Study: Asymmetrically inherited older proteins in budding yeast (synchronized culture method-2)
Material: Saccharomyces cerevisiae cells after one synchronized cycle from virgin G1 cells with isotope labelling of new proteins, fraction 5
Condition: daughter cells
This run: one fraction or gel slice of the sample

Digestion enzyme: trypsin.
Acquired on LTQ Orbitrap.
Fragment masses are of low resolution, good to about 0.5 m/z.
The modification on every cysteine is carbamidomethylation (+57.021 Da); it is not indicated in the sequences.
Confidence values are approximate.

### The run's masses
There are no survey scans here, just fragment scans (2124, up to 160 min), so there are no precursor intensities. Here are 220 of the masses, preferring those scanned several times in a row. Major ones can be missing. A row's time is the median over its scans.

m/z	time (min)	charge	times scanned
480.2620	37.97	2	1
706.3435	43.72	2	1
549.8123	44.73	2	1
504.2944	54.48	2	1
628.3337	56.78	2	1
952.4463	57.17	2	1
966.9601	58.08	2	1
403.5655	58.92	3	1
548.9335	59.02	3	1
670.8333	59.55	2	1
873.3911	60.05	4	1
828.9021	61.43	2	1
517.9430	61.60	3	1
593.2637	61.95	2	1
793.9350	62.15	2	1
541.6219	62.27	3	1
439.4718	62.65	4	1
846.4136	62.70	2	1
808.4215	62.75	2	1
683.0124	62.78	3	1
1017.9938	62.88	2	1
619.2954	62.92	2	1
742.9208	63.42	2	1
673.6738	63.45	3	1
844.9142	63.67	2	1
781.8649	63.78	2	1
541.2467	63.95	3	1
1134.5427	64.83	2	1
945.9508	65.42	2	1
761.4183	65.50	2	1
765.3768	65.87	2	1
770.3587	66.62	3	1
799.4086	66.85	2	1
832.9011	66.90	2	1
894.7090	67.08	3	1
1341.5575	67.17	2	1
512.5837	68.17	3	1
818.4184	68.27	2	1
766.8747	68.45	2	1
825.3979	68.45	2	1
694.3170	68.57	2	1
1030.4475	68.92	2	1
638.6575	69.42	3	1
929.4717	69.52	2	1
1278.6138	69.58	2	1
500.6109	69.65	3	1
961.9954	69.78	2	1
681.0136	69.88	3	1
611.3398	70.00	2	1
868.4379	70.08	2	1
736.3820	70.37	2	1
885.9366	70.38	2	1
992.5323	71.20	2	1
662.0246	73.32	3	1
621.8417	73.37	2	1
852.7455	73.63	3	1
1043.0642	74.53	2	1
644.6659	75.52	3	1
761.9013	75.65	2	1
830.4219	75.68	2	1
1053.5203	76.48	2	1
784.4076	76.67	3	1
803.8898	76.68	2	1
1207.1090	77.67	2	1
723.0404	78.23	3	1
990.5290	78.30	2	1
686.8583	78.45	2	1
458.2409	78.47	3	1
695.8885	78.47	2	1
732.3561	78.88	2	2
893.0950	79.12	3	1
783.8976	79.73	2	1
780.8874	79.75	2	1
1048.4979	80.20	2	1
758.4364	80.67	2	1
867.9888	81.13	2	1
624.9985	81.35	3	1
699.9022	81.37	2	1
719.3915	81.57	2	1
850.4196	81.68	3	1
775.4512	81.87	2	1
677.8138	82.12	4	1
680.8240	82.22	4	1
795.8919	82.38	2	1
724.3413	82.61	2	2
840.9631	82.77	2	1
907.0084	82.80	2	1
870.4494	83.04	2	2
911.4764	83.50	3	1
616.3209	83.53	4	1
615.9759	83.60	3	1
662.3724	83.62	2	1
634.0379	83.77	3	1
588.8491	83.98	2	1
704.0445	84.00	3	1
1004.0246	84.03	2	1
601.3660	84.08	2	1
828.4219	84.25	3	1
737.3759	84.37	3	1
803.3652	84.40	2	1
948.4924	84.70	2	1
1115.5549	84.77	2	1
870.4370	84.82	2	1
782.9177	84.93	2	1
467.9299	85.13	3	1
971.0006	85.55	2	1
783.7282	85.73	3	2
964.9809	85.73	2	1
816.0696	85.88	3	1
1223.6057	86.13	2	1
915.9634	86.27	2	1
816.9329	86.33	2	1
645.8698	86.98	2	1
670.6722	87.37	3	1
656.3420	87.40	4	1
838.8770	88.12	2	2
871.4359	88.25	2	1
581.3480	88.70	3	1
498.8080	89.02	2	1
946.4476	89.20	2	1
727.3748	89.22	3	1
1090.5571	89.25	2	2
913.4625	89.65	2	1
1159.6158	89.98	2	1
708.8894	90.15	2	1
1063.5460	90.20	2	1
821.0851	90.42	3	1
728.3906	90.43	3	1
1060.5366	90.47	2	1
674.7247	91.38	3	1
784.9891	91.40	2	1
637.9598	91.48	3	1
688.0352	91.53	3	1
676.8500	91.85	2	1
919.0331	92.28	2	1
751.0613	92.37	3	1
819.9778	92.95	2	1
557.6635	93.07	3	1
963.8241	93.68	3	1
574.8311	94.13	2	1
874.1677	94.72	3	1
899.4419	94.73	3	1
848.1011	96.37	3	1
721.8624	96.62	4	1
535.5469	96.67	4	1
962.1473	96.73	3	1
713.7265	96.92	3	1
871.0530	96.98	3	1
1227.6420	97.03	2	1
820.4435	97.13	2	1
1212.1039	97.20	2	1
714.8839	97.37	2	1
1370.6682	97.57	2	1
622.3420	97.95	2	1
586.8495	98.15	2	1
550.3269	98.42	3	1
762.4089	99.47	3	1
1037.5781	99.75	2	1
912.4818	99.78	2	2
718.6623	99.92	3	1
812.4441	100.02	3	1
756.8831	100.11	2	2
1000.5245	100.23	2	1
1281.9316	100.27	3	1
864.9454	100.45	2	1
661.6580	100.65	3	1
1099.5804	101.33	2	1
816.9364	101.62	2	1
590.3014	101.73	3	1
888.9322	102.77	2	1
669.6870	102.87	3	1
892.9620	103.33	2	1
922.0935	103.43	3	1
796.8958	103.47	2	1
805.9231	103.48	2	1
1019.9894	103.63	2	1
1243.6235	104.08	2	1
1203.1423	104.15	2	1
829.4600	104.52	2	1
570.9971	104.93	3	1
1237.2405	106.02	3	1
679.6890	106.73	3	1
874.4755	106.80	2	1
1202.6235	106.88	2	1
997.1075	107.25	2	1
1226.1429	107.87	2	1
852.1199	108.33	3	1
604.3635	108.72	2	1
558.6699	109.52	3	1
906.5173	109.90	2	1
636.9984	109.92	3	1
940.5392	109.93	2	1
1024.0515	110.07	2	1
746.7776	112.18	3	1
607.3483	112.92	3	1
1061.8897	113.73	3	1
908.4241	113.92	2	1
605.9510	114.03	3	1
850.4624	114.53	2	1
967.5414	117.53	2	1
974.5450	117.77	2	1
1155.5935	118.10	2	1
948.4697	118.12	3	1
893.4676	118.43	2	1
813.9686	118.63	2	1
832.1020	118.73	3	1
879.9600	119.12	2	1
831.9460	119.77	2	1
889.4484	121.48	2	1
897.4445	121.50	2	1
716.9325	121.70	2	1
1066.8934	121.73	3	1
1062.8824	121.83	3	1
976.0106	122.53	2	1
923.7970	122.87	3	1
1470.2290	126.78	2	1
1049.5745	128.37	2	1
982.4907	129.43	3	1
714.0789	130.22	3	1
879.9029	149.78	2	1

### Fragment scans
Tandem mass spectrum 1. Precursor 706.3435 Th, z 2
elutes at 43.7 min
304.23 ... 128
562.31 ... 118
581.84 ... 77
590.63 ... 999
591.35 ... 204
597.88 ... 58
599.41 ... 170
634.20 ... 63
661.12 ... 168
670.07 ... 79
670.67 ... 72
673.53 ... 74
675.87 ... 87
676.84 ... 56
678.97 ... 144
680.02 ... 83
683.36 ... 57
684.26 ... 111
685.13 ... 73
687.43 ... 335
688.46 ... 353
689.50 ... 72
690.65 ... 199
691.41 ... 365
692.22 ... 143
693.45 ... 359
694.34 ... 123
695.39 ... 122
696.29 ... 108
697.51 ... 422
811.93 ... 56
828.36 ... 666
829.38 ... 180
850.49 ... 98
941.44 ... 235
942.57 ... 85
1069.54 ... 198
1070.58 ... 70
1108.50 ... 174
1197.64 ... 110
Candidate: TIQQIHEEEER
Estimated confidence: 99%
Source protein: Eukaryotic initiation factor 4F subunit p150 (TIF4631, P39935)
Fragment ions: [(304.23, "y2"), (562.31, "y4"), (599.41, "y9^2"), (691.41, "y5"), (692.22, "y5 iso1"), (693.45, "a6"), (697.51, "prec-18^2"), (828.36, "y6"), (829.38, "y6 iso1"), (850.49, "b7"), (941.44, "y7"), (942.57, "y7 iso1"), (1069.54, "y8"), (1070.58, "y8 iso1"), (1108.50, "b9"), (1197.64, "y9")]

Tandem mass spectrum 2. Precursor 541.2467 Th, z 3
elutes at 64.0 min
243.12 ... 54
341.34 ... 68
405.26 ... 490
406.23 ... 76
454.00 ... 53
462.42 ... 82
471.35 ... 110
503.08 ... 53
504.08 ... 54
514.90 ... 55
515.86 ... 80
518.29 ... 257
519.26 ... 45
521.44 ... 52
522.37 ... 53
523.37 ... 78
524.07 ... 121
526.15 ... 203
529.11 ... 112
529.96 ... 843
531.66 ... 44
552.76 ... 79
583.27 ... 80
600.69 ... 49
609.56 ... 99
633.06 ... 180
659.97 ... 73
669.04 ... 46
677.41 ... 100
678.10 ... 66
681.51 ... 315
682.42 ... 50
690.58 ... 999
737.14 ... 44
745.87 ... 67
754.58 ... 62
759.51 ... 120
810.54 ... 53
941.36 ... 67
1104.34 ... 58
Candidate: NQDVHMSEYITER
Estimated confidence: 99%
Source protein: MAP kinase kinase PBS2 (PBS2, P08018)
Fragment ions: [(243.12, "b2"), (405.26, "y3"), (406.23, "y3 iso1"), (462.42, "b8-18^2"), (471.35, "b8^2"), (514.90, "y8^2"), (518.29, "y4"), (519.26, "y4 iso1"), (552.76, "b9^2"), (583.27, "y9^2"), (609.56, "b10^2"), (633.06, "y10^2"), (659.97, "b11^2"), (681.51, "y5"), (682.42, "y5 iso1"), (690.58, "y11^2"), (754.58, "y12^2"), (810.54, "y6"), (941.36, "b8"), (1104.34, "b9")]

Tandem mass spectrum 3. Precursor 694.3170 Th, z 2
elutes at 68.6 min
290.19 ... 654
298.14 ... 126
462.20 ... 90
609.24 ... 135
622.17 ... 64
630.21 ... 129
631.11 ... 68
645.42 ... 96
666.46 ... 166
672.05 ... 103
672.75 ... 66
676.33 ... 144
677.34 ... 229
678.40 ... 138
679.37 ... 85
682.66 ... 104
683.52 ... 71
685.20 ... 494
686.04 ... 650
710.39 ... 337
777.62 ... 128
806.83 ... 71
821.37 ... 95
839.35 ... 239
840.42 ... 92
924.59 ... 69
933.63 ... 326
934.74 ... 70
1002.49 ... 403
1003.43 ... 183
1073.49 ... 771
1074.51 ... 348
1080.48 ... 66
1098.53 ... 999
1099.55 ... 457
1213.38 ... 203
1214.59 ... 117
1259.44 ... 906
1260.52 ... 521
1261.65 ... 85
Candidate: KWAYETFGDDR
Estimated confidence: 99%
Source protein: Acetyl-CoA carboxylase (ACC1, Q00955)
Fragment ions: [(290.19, "y2"), (298.14, "b2-17"), (462.20, "y4"), (609.24, "y5"), (630.21, "y10^2"), (678.40, "b5"), (685.20, "prec-18^2"), (710.39, "y6"), (821.37, "y7-18"), (839.35, "y7"), (840.42, "y7 iso1"), (1002.49, "y8"), (1003.43, "y8 iso1"), (1073.49, "y9"), (1074.51, "y9 iso1"), (1080.48, "b9-18"), (1098.53, "b9"), (1099.55, "b9 iso1"), (1259.44, "y10"), (1260.52, "y10 iso1")]

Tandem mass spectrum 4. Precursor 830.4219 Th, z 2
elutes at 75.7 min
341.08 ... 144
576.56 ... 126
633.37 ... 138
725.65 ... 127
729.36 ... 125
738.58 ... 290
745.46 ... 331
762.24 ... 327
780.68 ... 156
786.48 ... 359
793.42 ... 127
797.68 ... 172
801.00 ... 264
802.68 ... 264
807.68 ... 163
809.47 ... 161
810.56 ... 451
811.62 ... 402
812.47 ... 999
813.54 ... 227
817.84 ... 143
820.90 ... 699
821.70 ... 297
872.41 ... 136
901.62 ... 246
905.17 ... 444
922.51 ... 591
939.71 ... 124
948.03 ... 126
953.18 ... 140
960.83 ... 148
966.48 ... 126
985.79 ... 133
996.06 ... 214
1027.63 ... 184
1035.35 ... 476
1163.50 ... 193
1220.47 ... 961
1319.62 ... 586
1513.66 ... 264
Candidate: VAGIVGQLCEGSENVK
Estimated confidence: 99%
Source protein: Putative pyridoxal kinase BUD17 (BUD17, P53727)
Fragment ions: [(341.08, "b4"), (576.56, "y5"), (633.37, "y6"), (738.58, "b8"), (745.46, "y14^2"), (762.24, "y7"), (922.51, "y8"), (1027.63, "b10"), (1035.35, "y9"), (1163.50, "y10"), (1220.47, "y11"), (1319.62, "y12"), (1513.66, "b15")]

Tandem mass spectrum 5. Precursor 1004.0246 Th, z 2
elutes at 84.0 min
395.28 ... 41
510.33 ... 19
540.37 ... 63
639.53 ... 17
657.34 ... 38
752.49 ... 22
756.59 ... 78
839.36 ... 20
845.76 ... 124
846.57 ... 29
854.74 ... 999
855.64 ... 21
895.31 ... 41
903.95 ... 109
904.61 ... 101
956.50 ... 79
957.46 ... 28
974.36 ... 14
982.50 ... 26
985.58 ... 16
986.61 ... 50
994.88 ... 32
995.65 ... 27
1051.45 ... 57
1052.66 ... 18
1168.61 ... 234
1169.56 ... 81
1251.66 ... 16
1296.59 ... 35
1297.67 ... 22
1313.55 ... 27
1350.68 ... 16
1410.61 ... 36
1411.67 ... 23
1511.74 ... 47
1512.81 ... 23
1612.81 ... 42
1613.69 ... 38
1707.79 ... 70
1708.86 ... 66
Candidate: TVVPVTNKPDAEVFDFTK
Estimated confidence: 99%
Source protein: AMP deaminase (AMD1, P15274)
Fragment ions: [(395.28, "y3"), (510.33, "y4"), (657.34, "y5"), (845.76, "y15-18^2"), (854.74, "y15^2"), (903.95, "y16^2"), (956.50, "y8"), (957.46, "y8 iso1"), (994.88, "prec-18^2"), (1051.45, "b10"), (1168.61, "y10"), (1169.56, "y10 iso1"), (1251.66, "b12"), (1296.59, "y11"), (1297.67, "y11 iso1"), (1350.68, "b13"), (1410.61, "y12"), (1411.67, "y12 iso1"), (1511.74, "y13"), (1512.81, "y13 iso1"), (1612.81, "b15"), (1613.69, "b15 iso1"), (1707.79, "y15"), (1708.86, "y15 iso1")]

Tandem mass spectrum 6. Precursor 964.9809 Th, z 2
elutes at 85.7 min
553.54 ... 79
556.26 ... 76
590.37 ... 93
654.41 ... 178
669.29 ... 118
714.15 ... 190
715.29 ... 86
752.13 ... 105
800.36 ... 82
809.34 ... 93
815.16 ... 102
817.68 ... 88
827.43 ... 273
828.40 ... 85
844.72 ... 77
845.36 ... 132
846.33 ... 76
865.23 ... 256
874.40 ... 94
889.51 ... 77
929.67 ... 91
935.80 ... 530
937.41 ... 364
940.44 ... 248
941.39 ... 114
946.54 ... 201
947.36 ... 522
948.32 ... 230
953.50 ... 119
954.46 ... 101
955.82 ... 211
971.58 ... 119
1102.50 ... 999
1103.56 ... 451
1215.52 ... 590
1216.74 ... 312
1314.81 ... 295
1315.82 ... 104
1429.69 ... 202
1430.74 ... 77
Candidate: AEGEIDVLMPGYTHLQR
Estimated confidence: 99%
Source protein: Argininosuccinate lyase (ARG4, P04076)
Fragment ions: [(553.54, "y4"), (654.41, "y5"), (714.15, "b7"), (715.29, "b7 iso1"), (800.36, "y6-17"), (809.34, "b8-18"), (827.43, "b8"), (828.40, "b8 iso1"), (865.23, "y15^2"), (874.40, "y7"), (929.67, "y16^2"), (940.44, "b9-18"), (941.39, "b9-18 iso1"), (953.50, "y8-18"), (955.82, "prec-18^2"), (971.58, "y8"), (1102.50, "y9"), (1103.56, "y9 iso1"), (1215.52, "y10"), (1314.81, "y11"), (1315.82, "y11 iso1"), (1429.69, "y12"), (1430.74, "y12 iso1")]

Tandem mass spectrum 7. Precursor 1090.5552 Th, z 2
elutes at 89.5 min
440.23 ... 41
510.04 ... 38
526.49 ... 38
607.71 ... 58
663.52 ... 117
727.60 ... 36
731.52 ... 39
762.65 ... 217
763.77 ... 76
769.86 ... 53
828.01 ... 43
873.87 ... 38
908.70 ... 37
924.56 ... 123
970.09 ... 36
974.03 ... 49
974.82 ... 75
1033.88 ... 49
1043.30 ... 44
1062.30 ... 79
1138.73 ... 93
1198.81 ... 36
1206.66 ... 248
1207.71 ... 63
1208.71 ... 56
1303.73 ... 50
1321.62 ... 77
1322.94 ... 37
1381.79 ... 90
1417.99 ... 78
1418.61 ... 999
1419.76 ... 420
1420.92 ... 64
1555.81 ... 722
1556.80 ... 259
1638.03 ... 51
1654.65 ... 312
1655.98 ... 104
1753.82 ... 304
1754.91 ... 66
Candidate: GGQAIVVHPDYLYGAITEDR(+6)
Estimated confidence: 99%
Source protein: Fatty acid synthase subunit alpha (FAS2, P19097)
Fragment ions: [(762.65, "b8 or b15-18^2"), (1043.30, "y9"), (1062.30, "y19^2"), (1206.66, "y10"), (1207.71, "y10 iso1"), (1303.73, "y11-18"), (1321.62, "y11"), (1418.61, "y12"), (1419.76, "y12 iso1"), (1555.81, "y13"), (1556.80, "y13 iso1"), (1654.65, "y14"), (1753.82, "y15"), (1754.91, "y15 iso1")]

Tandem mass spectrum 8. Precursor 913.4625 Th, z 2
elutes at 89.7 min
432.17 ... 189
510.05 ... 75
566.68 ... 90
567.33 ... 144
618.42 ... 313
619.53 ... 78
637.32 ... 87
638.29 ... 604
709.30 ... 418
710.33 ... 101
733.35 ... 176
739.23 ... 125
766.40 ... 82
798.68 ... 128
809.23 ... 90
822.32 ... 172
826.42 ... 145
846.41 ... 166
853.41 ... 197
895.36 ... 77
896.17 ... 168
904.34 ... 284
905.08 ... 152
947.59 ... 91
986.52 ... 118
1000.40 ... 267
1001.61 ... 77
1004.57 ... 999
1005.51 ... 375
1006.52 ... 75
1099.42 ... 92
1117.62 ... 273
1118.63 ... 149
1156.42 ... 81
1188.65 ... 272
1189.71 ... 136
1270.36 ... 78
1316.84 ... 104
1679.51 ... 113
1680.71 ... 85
Candidate: VVVEENGVFSNQFMVK
Estimated confidence: 90%
Source protein: Histidine biosynthesis trifunctional protein (HIS4, P00815)
Fragment ions: [(709.30, "b7-18"), (766.40, "y6"), (809.23, "b8-17"), (826.42, "b8"), (853.41, "y7"), (904.34, "prec-18^2"), (1000.40, "y8"), (1099.42, "y9"), (1156.42, "y10"), (1270.36, "y11")]

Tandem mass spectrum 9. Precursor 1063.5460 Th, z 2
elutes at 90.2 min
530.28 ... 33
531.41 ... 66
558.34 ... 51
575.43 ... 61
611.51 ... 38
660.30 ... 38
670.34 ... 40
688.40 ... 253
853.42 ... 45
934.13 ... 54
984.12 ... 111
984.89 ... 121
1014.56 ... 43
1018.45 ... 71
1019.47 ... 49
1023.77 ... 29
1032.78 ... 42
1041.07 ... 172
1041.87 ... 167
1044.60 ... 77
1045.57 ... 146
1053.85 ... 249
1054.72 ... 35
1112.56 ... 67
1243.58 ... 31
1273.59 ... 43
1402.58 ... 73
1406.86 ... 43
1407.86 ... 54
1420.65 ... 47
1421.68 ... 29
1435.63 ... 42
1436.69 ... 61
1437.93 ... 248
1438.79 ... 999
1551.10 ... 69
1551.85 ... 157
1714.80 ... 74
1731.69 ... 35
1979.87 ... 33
Candidate: GIQIYIPTQCVNQSELEK(+6)
Estimated confidence: 90%
Source protein: Hydroxymethylglutaryl-CoA synthase (ERG13, P54839)
Fragment ions: [(558.34, "b5-17"), (575.43, "b5"), (611.51, "y5"), (660.30, "a6"), (670.34, "b6-18"), (688.40, "b6"), (853.42, "y7"), (1014.56, "b9"), (1112.56, "y9"), (1273.59, "b11"), (1420.65, "y12-18"), (1438.79, "y12"), (1551.85, "y13"), (1731.69, "b15")]

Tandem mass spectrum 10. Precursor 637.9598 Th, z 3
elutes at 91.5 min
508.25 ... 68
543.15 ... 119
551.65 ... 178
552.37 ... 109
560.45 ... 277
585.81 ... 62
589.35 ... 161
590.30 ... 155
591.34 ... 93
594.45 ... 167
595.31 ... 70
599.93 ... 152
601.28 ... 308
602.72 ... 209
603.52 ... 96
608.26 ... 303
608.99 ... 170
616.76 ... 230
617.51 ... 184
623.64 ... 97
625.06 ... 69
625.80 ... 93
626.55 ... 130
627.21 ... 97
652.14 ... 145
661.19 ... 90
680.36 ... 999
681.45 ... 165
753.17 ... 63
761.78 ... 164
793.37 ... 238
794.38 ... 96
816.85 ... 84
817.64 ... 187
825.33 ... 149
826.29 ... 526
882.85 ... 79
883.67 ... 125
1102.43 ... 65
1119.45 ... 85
Candidate: FNEYHWNQIGDVFDK
Estimated confidence: 99%
Source protein: ADP-ribosylation factor guanine nucleotide-exchange factor SEC7 (SEC7, P11075)
Fragment ions: [(508.25, "y4"), (560.45, "b8^2"), (608.26, "b9-18^2 or b9-17^2"), (616.76, "b9^2"), (680.36, "y6"), (681.45, "y6 iso1"), (761.78, "y12^2"), (793.37, "y7"), (794.38, "y7 iso1"), (816.85, "b13-18^2 or y13-18^2"), (826.29, "y13^2 or b13^2"), (882.85, "y14^2"), (1102.43, "b8-17"), (1119.45, "b8")]

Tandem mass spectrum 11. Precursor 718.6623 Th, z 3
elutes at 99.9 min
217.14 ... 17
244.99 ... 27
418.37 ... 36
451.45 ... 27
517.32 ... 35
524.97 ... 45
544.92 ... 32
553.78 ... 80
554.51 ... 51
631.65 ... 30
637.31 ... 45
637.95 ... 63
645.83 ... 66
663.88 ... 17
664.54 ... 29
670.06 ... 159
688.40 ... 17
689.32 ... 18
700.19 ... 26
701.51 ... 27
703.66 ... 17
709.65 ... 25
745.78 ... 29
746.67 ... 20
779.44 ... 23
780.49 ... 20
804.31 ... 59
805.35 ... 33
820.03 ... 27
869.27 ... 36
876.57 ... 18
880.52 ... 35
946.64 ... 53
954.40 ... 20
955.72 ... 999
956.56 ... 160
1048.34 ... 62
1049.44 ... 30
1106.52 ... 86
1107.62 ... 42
Candidate: FPPFSGHYDPETDFVWGR
Estimated confidence: 90%
Source protein: Carboxypeptidase S (CPS1, P27614)
Fragment ions: [(418.37, "y3"), (517.32, "y4"), (524.97, "b9^2"), (544.92, "y9-18^2"), (553.78, "y9^2"), (637.95, "b11^2"), (664.54, "y5"), (670.06, "y17^3"), (745.78, "b13^2"), (779.44, "y6"), (869.27, "b15^2"), (880.52, "y7"), (946.64, "y16-18^2"), (955.72, "y16^2"), (1048.34, "b9"), (1049.44, "b9 iso1"), (1106.52, "y9"), (1107.62, "y9 iso1")]

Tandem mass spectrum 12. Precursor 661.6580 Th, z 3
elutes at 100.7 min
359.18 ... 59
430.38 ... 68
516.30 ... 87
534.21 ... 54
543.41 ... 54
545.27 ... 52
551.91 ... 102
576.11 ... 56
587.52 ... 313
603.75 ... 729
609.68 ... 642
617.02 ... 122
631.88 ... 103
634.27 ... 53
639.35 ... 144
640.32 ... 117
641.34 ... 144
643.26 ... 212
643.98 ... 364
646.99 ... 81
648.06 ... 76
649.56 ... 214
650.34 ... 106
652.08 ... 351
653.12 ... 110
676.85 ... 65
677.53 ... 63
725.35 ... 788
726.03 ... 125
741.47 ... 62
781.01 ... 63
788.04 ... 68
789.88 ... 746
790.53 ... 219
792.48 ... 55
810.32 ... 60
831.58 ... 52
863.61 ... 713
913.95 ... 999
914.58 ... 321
Candidate: GVTFEYLAQDAFSLHER
Estimated confidence: 99%
Source protein: Glutamate synthase [NADH] (GLT1, Q12680)
Fragment ions: [(430.38, "y7^2"), (516.30, "b5-18"), (534.21, "b5"), (551.91, "y9^2"), (576.11, "y14^3"), (587.52, "y10^2"), (609.68, "y15^3"), (641.34, "y5"), (643.98, "y11^2"), (725.35, "y12^2"), (781.01, "y13-18^2"), (789.88, "y13^2"), (792.48, "b7-18"), (810.32, "b7"), (831.58, "b15-18^2"), (863.61, "y14^2"), (913.95, "y15^2")]

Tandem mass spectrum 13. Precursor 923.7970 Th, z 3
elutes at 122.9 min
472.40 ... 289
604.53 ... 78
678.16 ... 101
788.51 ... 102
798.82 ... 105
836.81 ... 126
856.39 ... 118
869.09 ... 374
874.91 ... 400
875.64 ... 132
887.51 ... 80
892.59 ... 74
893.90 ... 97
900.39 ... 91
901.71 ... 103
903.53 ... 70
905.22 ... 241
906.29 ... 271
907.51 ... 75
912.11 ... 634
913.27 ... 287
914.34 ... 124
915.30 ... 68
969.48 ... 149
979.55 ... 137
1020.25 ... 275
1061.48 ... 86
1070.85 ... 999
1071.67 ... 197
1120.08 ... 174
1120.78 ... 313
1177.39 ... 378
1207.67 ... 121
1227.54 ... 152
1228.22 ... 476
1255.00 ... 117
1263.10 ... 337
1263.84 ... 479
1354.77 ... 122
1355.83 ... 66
Candidate: FPATNVTTILDEIFSGCDSTKPSLR
Estimated confidence: 99%
Source protein: Proteasome component ECM29 (ECM29, P38737)
Fragment ions: [(472.40, "y4"), (604.53, "y11^2"), (678.16, "y12^2"), (788.51, "y7"), (798.82, "y14^2"), (856.39, "y15^2"), (874.91, "y24^3"), (903.53, "y8"), (969.48, "y17^2"), (1020.25, "y18^2"), (1070.85, "y19^2"), (1120.08, "y20^2"), (1177.39, "y21^2"), (1207.67, "y11"), (1227.54, "y22^2"), (1263.10, "y23^2"), (1354.77, "y12"), (1355.83, "y12 iso1")]

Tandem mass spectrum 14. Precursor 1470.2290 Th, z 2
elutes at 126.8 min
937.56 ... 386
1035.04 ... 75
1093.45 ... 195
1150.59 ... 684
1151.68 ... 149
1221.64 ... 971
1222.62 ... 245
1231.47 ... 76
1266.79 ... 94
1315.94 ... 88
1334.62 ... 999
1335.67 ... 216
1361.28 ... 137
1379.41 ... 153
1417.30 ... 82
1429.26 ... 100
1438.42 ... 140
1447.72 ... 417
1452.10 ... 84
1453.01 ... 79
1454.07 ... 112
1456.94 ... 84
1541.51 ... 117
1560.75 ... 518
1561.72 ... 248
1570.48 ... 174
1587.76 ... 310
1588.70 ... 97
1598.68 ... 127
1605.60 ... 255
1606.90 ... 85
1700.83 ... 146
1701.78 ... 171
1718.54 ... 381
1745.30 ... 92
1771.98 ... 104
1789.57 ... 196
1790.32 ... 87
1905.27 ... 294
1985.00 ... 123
Candidate: NM(ox)ITGTSQADCAILIIAGGVGEFEAGISK
Estimated confidence: 90%
Source protein: Elongation factor 1-alpha (TEF1, P02994)
Fragment ions: [(937.56, "y9"), (1093.45, "y11"), (1150.59, "y12"), (1151.68, "y12 iso1"), (1221.64, "y13"), (1222.62, "y13 iso1"), (1334.62, "y14"), (1335.67, "y14 iso1"), (1379.41, "b13"), (1447.72, "y15"), (1560.75, "y16"), (1561.72, "y16 iso1"), (1587.76, "b15-18"), (1605.60, "b15"), (1700.83, "b16-18"), (1701.78, "b16-17"), (1718.54, "b16"), (1789.57, "b17"), (1985.00, "b20-18")]

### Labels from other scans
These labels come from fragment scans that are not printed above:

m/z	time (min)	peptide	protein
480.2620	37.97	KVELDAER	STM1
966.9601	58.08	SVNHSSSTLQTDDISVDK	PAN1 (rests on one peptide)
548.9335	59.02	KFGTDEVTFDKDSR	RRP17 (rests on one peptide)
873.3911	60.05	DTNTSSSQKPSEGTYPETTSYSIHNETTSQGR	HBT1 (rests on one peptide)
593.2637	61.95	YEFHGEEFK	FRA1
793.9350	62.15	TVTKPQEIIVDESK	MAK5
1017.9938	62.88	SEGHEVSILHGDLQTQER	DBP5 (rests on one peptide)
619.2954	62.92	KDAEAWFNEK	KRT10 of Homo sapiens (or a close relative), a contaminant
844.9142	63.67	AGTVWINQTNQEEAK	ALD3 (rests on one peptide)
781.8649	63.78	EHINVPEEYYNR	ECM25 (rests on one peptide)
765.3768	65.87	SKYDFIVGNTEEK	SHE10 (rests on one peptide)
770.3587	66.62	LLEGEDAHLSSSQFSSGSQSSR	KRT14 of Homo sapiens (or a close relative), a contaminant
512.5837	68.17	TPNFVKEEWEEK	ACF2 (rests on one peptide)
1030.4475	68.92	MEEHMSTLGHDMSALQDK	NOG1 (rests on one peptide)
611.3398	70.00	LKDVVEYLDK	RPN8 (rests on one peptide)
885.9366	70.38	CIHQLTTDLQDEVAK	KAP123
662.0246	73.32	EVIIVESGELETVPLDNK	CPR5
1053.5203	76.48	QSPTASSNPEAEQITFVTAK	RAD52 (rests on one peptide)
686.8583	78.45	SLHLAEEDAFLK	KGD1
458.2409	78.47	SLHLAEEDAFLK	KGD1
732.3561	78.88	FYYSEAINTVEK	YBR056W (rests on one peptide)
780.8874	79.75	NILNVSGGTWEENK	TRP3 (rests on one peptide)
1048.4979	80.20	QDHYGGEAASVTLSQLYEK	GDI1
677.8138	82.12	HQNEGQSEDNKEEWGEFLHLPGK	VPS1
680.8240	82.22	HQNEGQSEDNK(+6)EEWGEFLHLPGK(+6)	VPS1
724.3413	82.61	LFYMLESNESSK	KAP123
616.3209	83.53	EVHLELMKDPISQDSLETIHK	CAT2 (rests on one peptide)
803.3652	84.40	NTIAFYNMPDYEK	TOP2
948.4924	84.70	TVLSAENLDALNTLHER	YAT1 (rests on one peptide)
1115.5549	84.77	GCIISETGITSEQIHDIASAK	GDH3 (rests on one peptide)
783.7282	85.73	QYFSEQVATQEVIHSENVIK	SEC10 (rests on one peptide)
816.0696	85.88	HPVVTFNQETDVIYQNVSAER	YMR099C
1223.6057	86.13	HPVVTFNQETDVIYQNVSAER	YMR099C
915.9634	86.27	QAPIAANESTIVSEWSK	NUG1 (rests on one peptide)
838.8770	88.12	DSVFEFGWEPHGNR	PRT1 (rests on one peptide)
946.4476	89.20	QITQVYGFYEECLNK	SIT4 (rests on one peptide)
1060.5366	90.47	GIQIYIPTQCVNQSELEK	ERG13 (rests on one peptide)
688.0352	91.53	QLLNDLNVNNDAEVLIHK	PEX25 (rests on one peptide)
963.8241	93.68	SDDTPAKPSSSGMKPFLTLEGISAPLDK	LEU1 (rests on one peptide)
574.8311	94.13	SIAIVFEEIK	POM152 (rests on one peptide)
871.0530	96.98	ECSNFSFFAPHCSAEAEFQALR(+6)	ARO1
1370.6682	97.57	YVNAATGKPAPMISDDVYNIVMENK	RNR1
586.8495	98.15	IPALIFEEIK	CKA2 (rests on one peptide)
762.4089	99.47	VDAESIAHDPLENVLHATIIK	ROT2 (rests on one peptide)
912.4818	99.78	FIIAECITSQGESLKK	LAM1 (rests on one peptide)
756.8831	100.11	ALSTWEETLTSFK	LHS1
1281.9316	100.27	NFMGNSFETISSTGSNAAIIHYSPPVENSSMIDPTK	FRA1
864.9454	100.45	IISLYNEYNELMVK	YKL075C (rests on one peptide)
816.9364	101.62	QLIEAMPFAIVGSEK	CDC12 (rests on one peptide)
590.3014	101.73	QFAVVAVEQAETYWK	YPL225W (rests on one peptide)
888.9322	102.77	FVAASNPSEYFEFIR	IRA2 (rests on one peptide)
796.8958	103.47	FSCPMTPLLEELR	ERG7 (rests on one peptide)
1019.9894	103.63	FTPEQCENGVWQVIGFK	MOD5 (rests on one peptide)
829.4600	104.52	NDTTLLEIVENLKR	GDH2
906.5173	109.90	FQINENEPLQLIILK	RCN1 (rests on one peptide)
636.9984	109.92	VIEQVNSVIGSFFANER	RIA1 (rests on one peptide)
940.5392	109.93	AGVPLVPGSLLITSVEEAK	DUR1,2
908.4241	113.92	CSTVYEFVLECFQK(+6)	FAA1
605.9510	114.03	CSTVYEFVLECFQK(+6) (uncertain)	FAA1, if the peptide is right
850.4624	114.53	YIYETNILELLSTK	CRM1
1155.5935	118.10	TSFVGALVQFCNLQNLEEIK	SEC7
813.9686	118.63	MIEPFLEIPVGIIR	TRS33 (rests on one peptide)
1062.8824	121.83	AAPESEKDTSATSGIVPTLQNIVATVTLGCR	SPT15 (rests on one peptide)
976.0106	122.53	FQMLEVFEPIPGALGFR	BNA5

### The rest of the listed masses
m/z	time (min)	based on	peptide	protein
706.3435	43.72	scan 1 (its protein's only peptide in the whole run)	TIQQIHEEEER	TIF4631 (rests on one peptide)
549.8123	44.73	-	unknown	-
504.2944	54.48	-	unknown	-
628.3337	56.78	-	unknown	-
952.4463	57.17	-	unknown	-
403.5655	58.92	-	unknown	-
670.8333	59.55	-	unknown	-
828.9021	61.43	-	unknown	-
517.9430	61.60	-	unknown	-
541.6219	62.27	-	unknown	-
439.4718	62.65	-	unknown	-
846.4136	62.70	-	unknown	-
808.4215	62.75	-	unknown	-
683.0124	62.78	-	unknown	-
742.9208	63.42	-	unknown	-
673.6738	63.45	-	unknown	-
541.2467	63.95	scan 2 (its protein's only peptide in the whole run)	NQDVHMSEYITER	PBS2 (rests on one peptide)
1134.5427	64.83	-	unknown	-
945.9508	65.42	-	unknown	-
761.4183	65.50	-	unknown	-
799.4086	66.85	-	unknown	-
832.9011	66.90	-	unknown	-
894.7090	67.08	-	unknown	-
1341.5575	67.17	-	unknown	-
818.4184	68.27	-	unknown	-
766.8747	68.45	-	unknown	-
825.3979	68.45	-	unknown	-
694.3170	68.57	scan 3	KWAYETFGDDR	ACC1
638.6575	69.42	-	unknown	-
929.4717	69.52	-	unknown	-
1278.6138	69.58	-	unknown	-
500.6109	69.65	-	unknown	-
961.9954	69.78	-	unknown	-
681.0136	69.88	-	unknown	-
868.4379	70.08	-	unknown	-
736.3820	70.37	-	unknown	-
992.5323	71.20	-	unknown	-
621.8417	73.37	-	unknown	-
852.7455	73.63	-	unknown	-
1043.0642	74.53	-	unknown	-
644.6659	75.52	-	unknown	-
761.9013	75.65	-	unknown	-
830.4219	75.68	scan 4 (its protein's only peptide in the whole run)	VAGIVGQLCEGSENVK	BUD17 (rests on one peptide)
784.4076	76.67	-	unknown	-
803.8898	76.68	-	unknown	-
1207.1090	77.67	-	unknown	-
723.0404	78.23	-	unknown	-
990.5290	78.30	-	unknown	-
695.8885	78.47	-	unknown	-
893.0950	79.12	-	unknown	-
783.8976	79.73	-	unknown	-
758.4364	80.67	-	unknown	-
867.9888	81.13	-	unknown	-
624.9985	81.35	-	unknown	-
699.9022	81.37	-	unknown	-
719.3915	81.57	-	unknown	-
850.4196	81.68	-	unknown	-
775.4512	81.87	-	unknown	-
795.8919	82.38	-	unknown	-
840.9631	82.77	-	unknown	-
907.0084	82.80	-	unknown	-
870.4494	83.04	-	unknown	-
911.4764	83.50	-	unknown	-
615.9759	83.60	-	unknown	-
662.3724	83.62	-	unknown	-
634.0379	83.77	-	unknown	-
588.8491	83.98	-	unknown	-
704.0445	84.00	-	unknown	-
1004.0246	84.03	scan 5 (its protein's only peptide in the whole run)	TVVPVTNKPDAEVFDFTK	AMD1 (rests on one peptide)
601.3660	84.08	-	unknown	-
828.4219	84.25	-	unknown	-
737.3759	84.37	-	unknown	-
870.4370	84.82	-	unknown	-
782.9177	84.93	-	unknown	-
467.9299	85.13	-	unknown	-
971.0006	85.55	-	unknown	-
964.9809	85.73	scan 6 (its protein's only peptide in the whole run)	AEGEIDVLMPGYTHLQR	ARG4 (rests on one peptide)
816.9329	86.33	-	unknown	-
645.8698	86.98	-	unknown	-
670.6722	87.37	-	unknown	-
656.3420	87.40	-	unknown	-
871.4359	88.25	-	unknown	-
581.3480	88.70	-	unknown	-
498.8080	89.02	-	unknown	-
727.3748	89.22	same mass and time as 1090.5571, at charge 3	GGQAIVVHPDYLYGAITEDR(+6)	FAS2
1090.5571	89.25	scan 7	GGQAIVVHPDYLYGAITEDR(+6)	FAS2
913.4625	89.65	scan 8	VVVEENGVFSNQFMVK	HIS4
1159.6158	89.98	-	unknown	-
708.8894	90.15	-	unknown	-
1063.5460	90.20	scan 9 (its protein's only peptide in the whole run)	GIQIYIPTQCVNQSELEK(+6)	ERG13 (rests on one peptide)
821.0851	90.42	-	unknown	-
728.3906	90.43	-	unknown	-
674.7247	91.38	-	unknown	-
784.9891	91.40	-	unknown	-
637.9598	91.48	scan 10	FNEYHWNQIGDVFDK	SEC7
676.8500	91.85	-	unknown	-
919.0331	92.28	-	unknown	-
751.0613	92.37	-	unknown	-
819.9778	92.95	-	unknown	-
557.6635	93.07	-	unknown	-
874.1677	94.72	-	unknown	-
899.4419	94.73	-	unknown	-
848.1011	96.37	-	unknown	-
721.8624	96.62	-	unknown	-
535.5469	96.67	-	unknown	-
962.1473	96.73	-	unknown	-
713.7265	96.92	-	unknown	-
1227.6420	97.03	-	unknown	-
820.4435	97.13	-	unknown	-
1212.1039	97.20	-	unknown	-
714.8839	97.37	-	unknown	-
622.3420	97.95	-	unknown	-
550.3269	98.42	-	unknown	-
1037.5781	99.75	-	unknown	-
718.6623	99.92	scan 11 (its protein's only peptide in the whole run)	FPPFSGHYDPETDFVWGR	CPS1 (rests on one peptide)
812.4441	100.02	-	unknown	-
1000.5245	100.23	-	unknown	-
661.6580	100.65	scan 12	GVTFEYLAQDAFSLHER	GLT1
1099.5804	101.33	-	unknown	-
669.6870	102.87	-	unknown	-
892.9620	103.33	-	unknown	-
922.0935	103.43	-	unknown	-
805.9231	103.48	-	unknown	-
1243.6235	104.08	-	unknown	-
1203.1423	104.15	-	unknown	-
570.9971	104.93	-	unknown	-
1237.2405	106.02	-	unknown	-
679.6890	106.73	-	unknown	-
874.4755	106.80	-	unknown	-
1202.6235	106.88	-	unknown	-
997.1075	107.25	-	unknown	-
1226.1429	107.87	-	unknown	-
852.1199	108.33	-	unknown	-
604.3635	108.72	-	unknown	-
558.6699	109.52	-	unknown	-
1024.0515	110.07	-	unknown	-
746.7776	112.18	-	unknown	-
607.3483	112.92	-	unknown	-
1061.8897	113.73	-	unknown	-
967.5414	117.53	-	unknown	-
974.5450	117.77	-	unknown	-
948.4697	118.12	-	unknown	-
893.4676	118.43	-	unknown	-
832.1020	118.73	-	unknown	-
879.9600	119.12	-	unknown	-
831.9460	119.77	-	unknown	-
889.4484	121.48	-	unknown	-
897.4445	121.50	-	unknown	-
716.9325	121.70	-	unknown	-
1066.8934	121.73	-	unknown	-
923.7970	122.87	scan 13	FPATNVTTILDEIFSGCDSTKPSLR	ECM29
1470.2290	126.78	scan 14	NM(ox)ITGTSQADCAILIIAGGVGEFEAGISK	TEF1
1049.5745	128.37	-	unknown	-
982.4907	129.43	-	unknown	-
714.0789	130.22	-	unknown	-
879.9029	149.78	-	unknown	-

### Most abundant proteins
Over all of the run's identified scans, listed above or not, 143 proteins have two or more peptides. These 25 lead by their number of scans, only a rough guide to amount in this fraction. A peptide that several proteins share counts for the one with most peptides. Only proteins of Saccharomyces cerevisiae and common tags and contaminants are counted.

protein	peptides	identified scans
Glyceraldehyde-3-phosphate dehydrogenase 3 (TDH3, P00359)	4	69
Alcohol dehydrogenase 1 (ADH1, P00330)	2	43
Phosphoglycerate kinase (PGK1, P00560)	2	26
Elongation factor 3A (YEF3, P16521)	5	20
ATP-dependent RNA helicase eIF4A (TIF1, P10081)	2	20
Ribosome-associated molecular chaperone SSB1 (SSB1, P11484)	4	13
Actin (ACT1, P60010)	3	12
Fatty acid synthase subunit alpha (FAS2, P19097)	7	11
Small ribosomal subunit protein uS9A (RPS16A, P0CX51)	2	9
Acetyl-CoA carboxylase (ACC1, Q00955)	6	8
Long-chain-fatty-acid--CoA ligase 1 (FAA1, P30624)	6	8
Fatty acid synthase subunit beta (FAS1, P07149)	5	8
Alanine--tRNA ligase, mitochondrial (ALA1, P40825)	5	7
Elongation factor 1-alpha (TEF1, P02994)	4	7
Small ribosomal subunit protein uS8A (RPS22A, P0C0W1) (or a close relative)	3	7
Keratin, type II cytoskeletal 1 (KRT1, P04264, Homo sapiens), a common contaminant	4	6
Multifunctional protein URA2 (URA2, P07259)	3	6
Triosephosphate isomerase (TPI1, P00942)	2	6
Heat shock protein SSA1 (SSA1, P10591) (or a close relative)	4	5
Valine--tRNA ligase, mitochondrial (VAS1, P07806)	4	5
NAD-specific glutamate dehydrogenase (GDH2, P33327)	4	5
Elongation factor 2 (EFT1, P32324)	3	5
Importin subunit beta-4 (KAP123, P40069)	3	5
Protein transport protein SEC23 (SEC23, P15303)	3	5
Citrate synthase, mitochondrial (CIT1, P00890)	3	5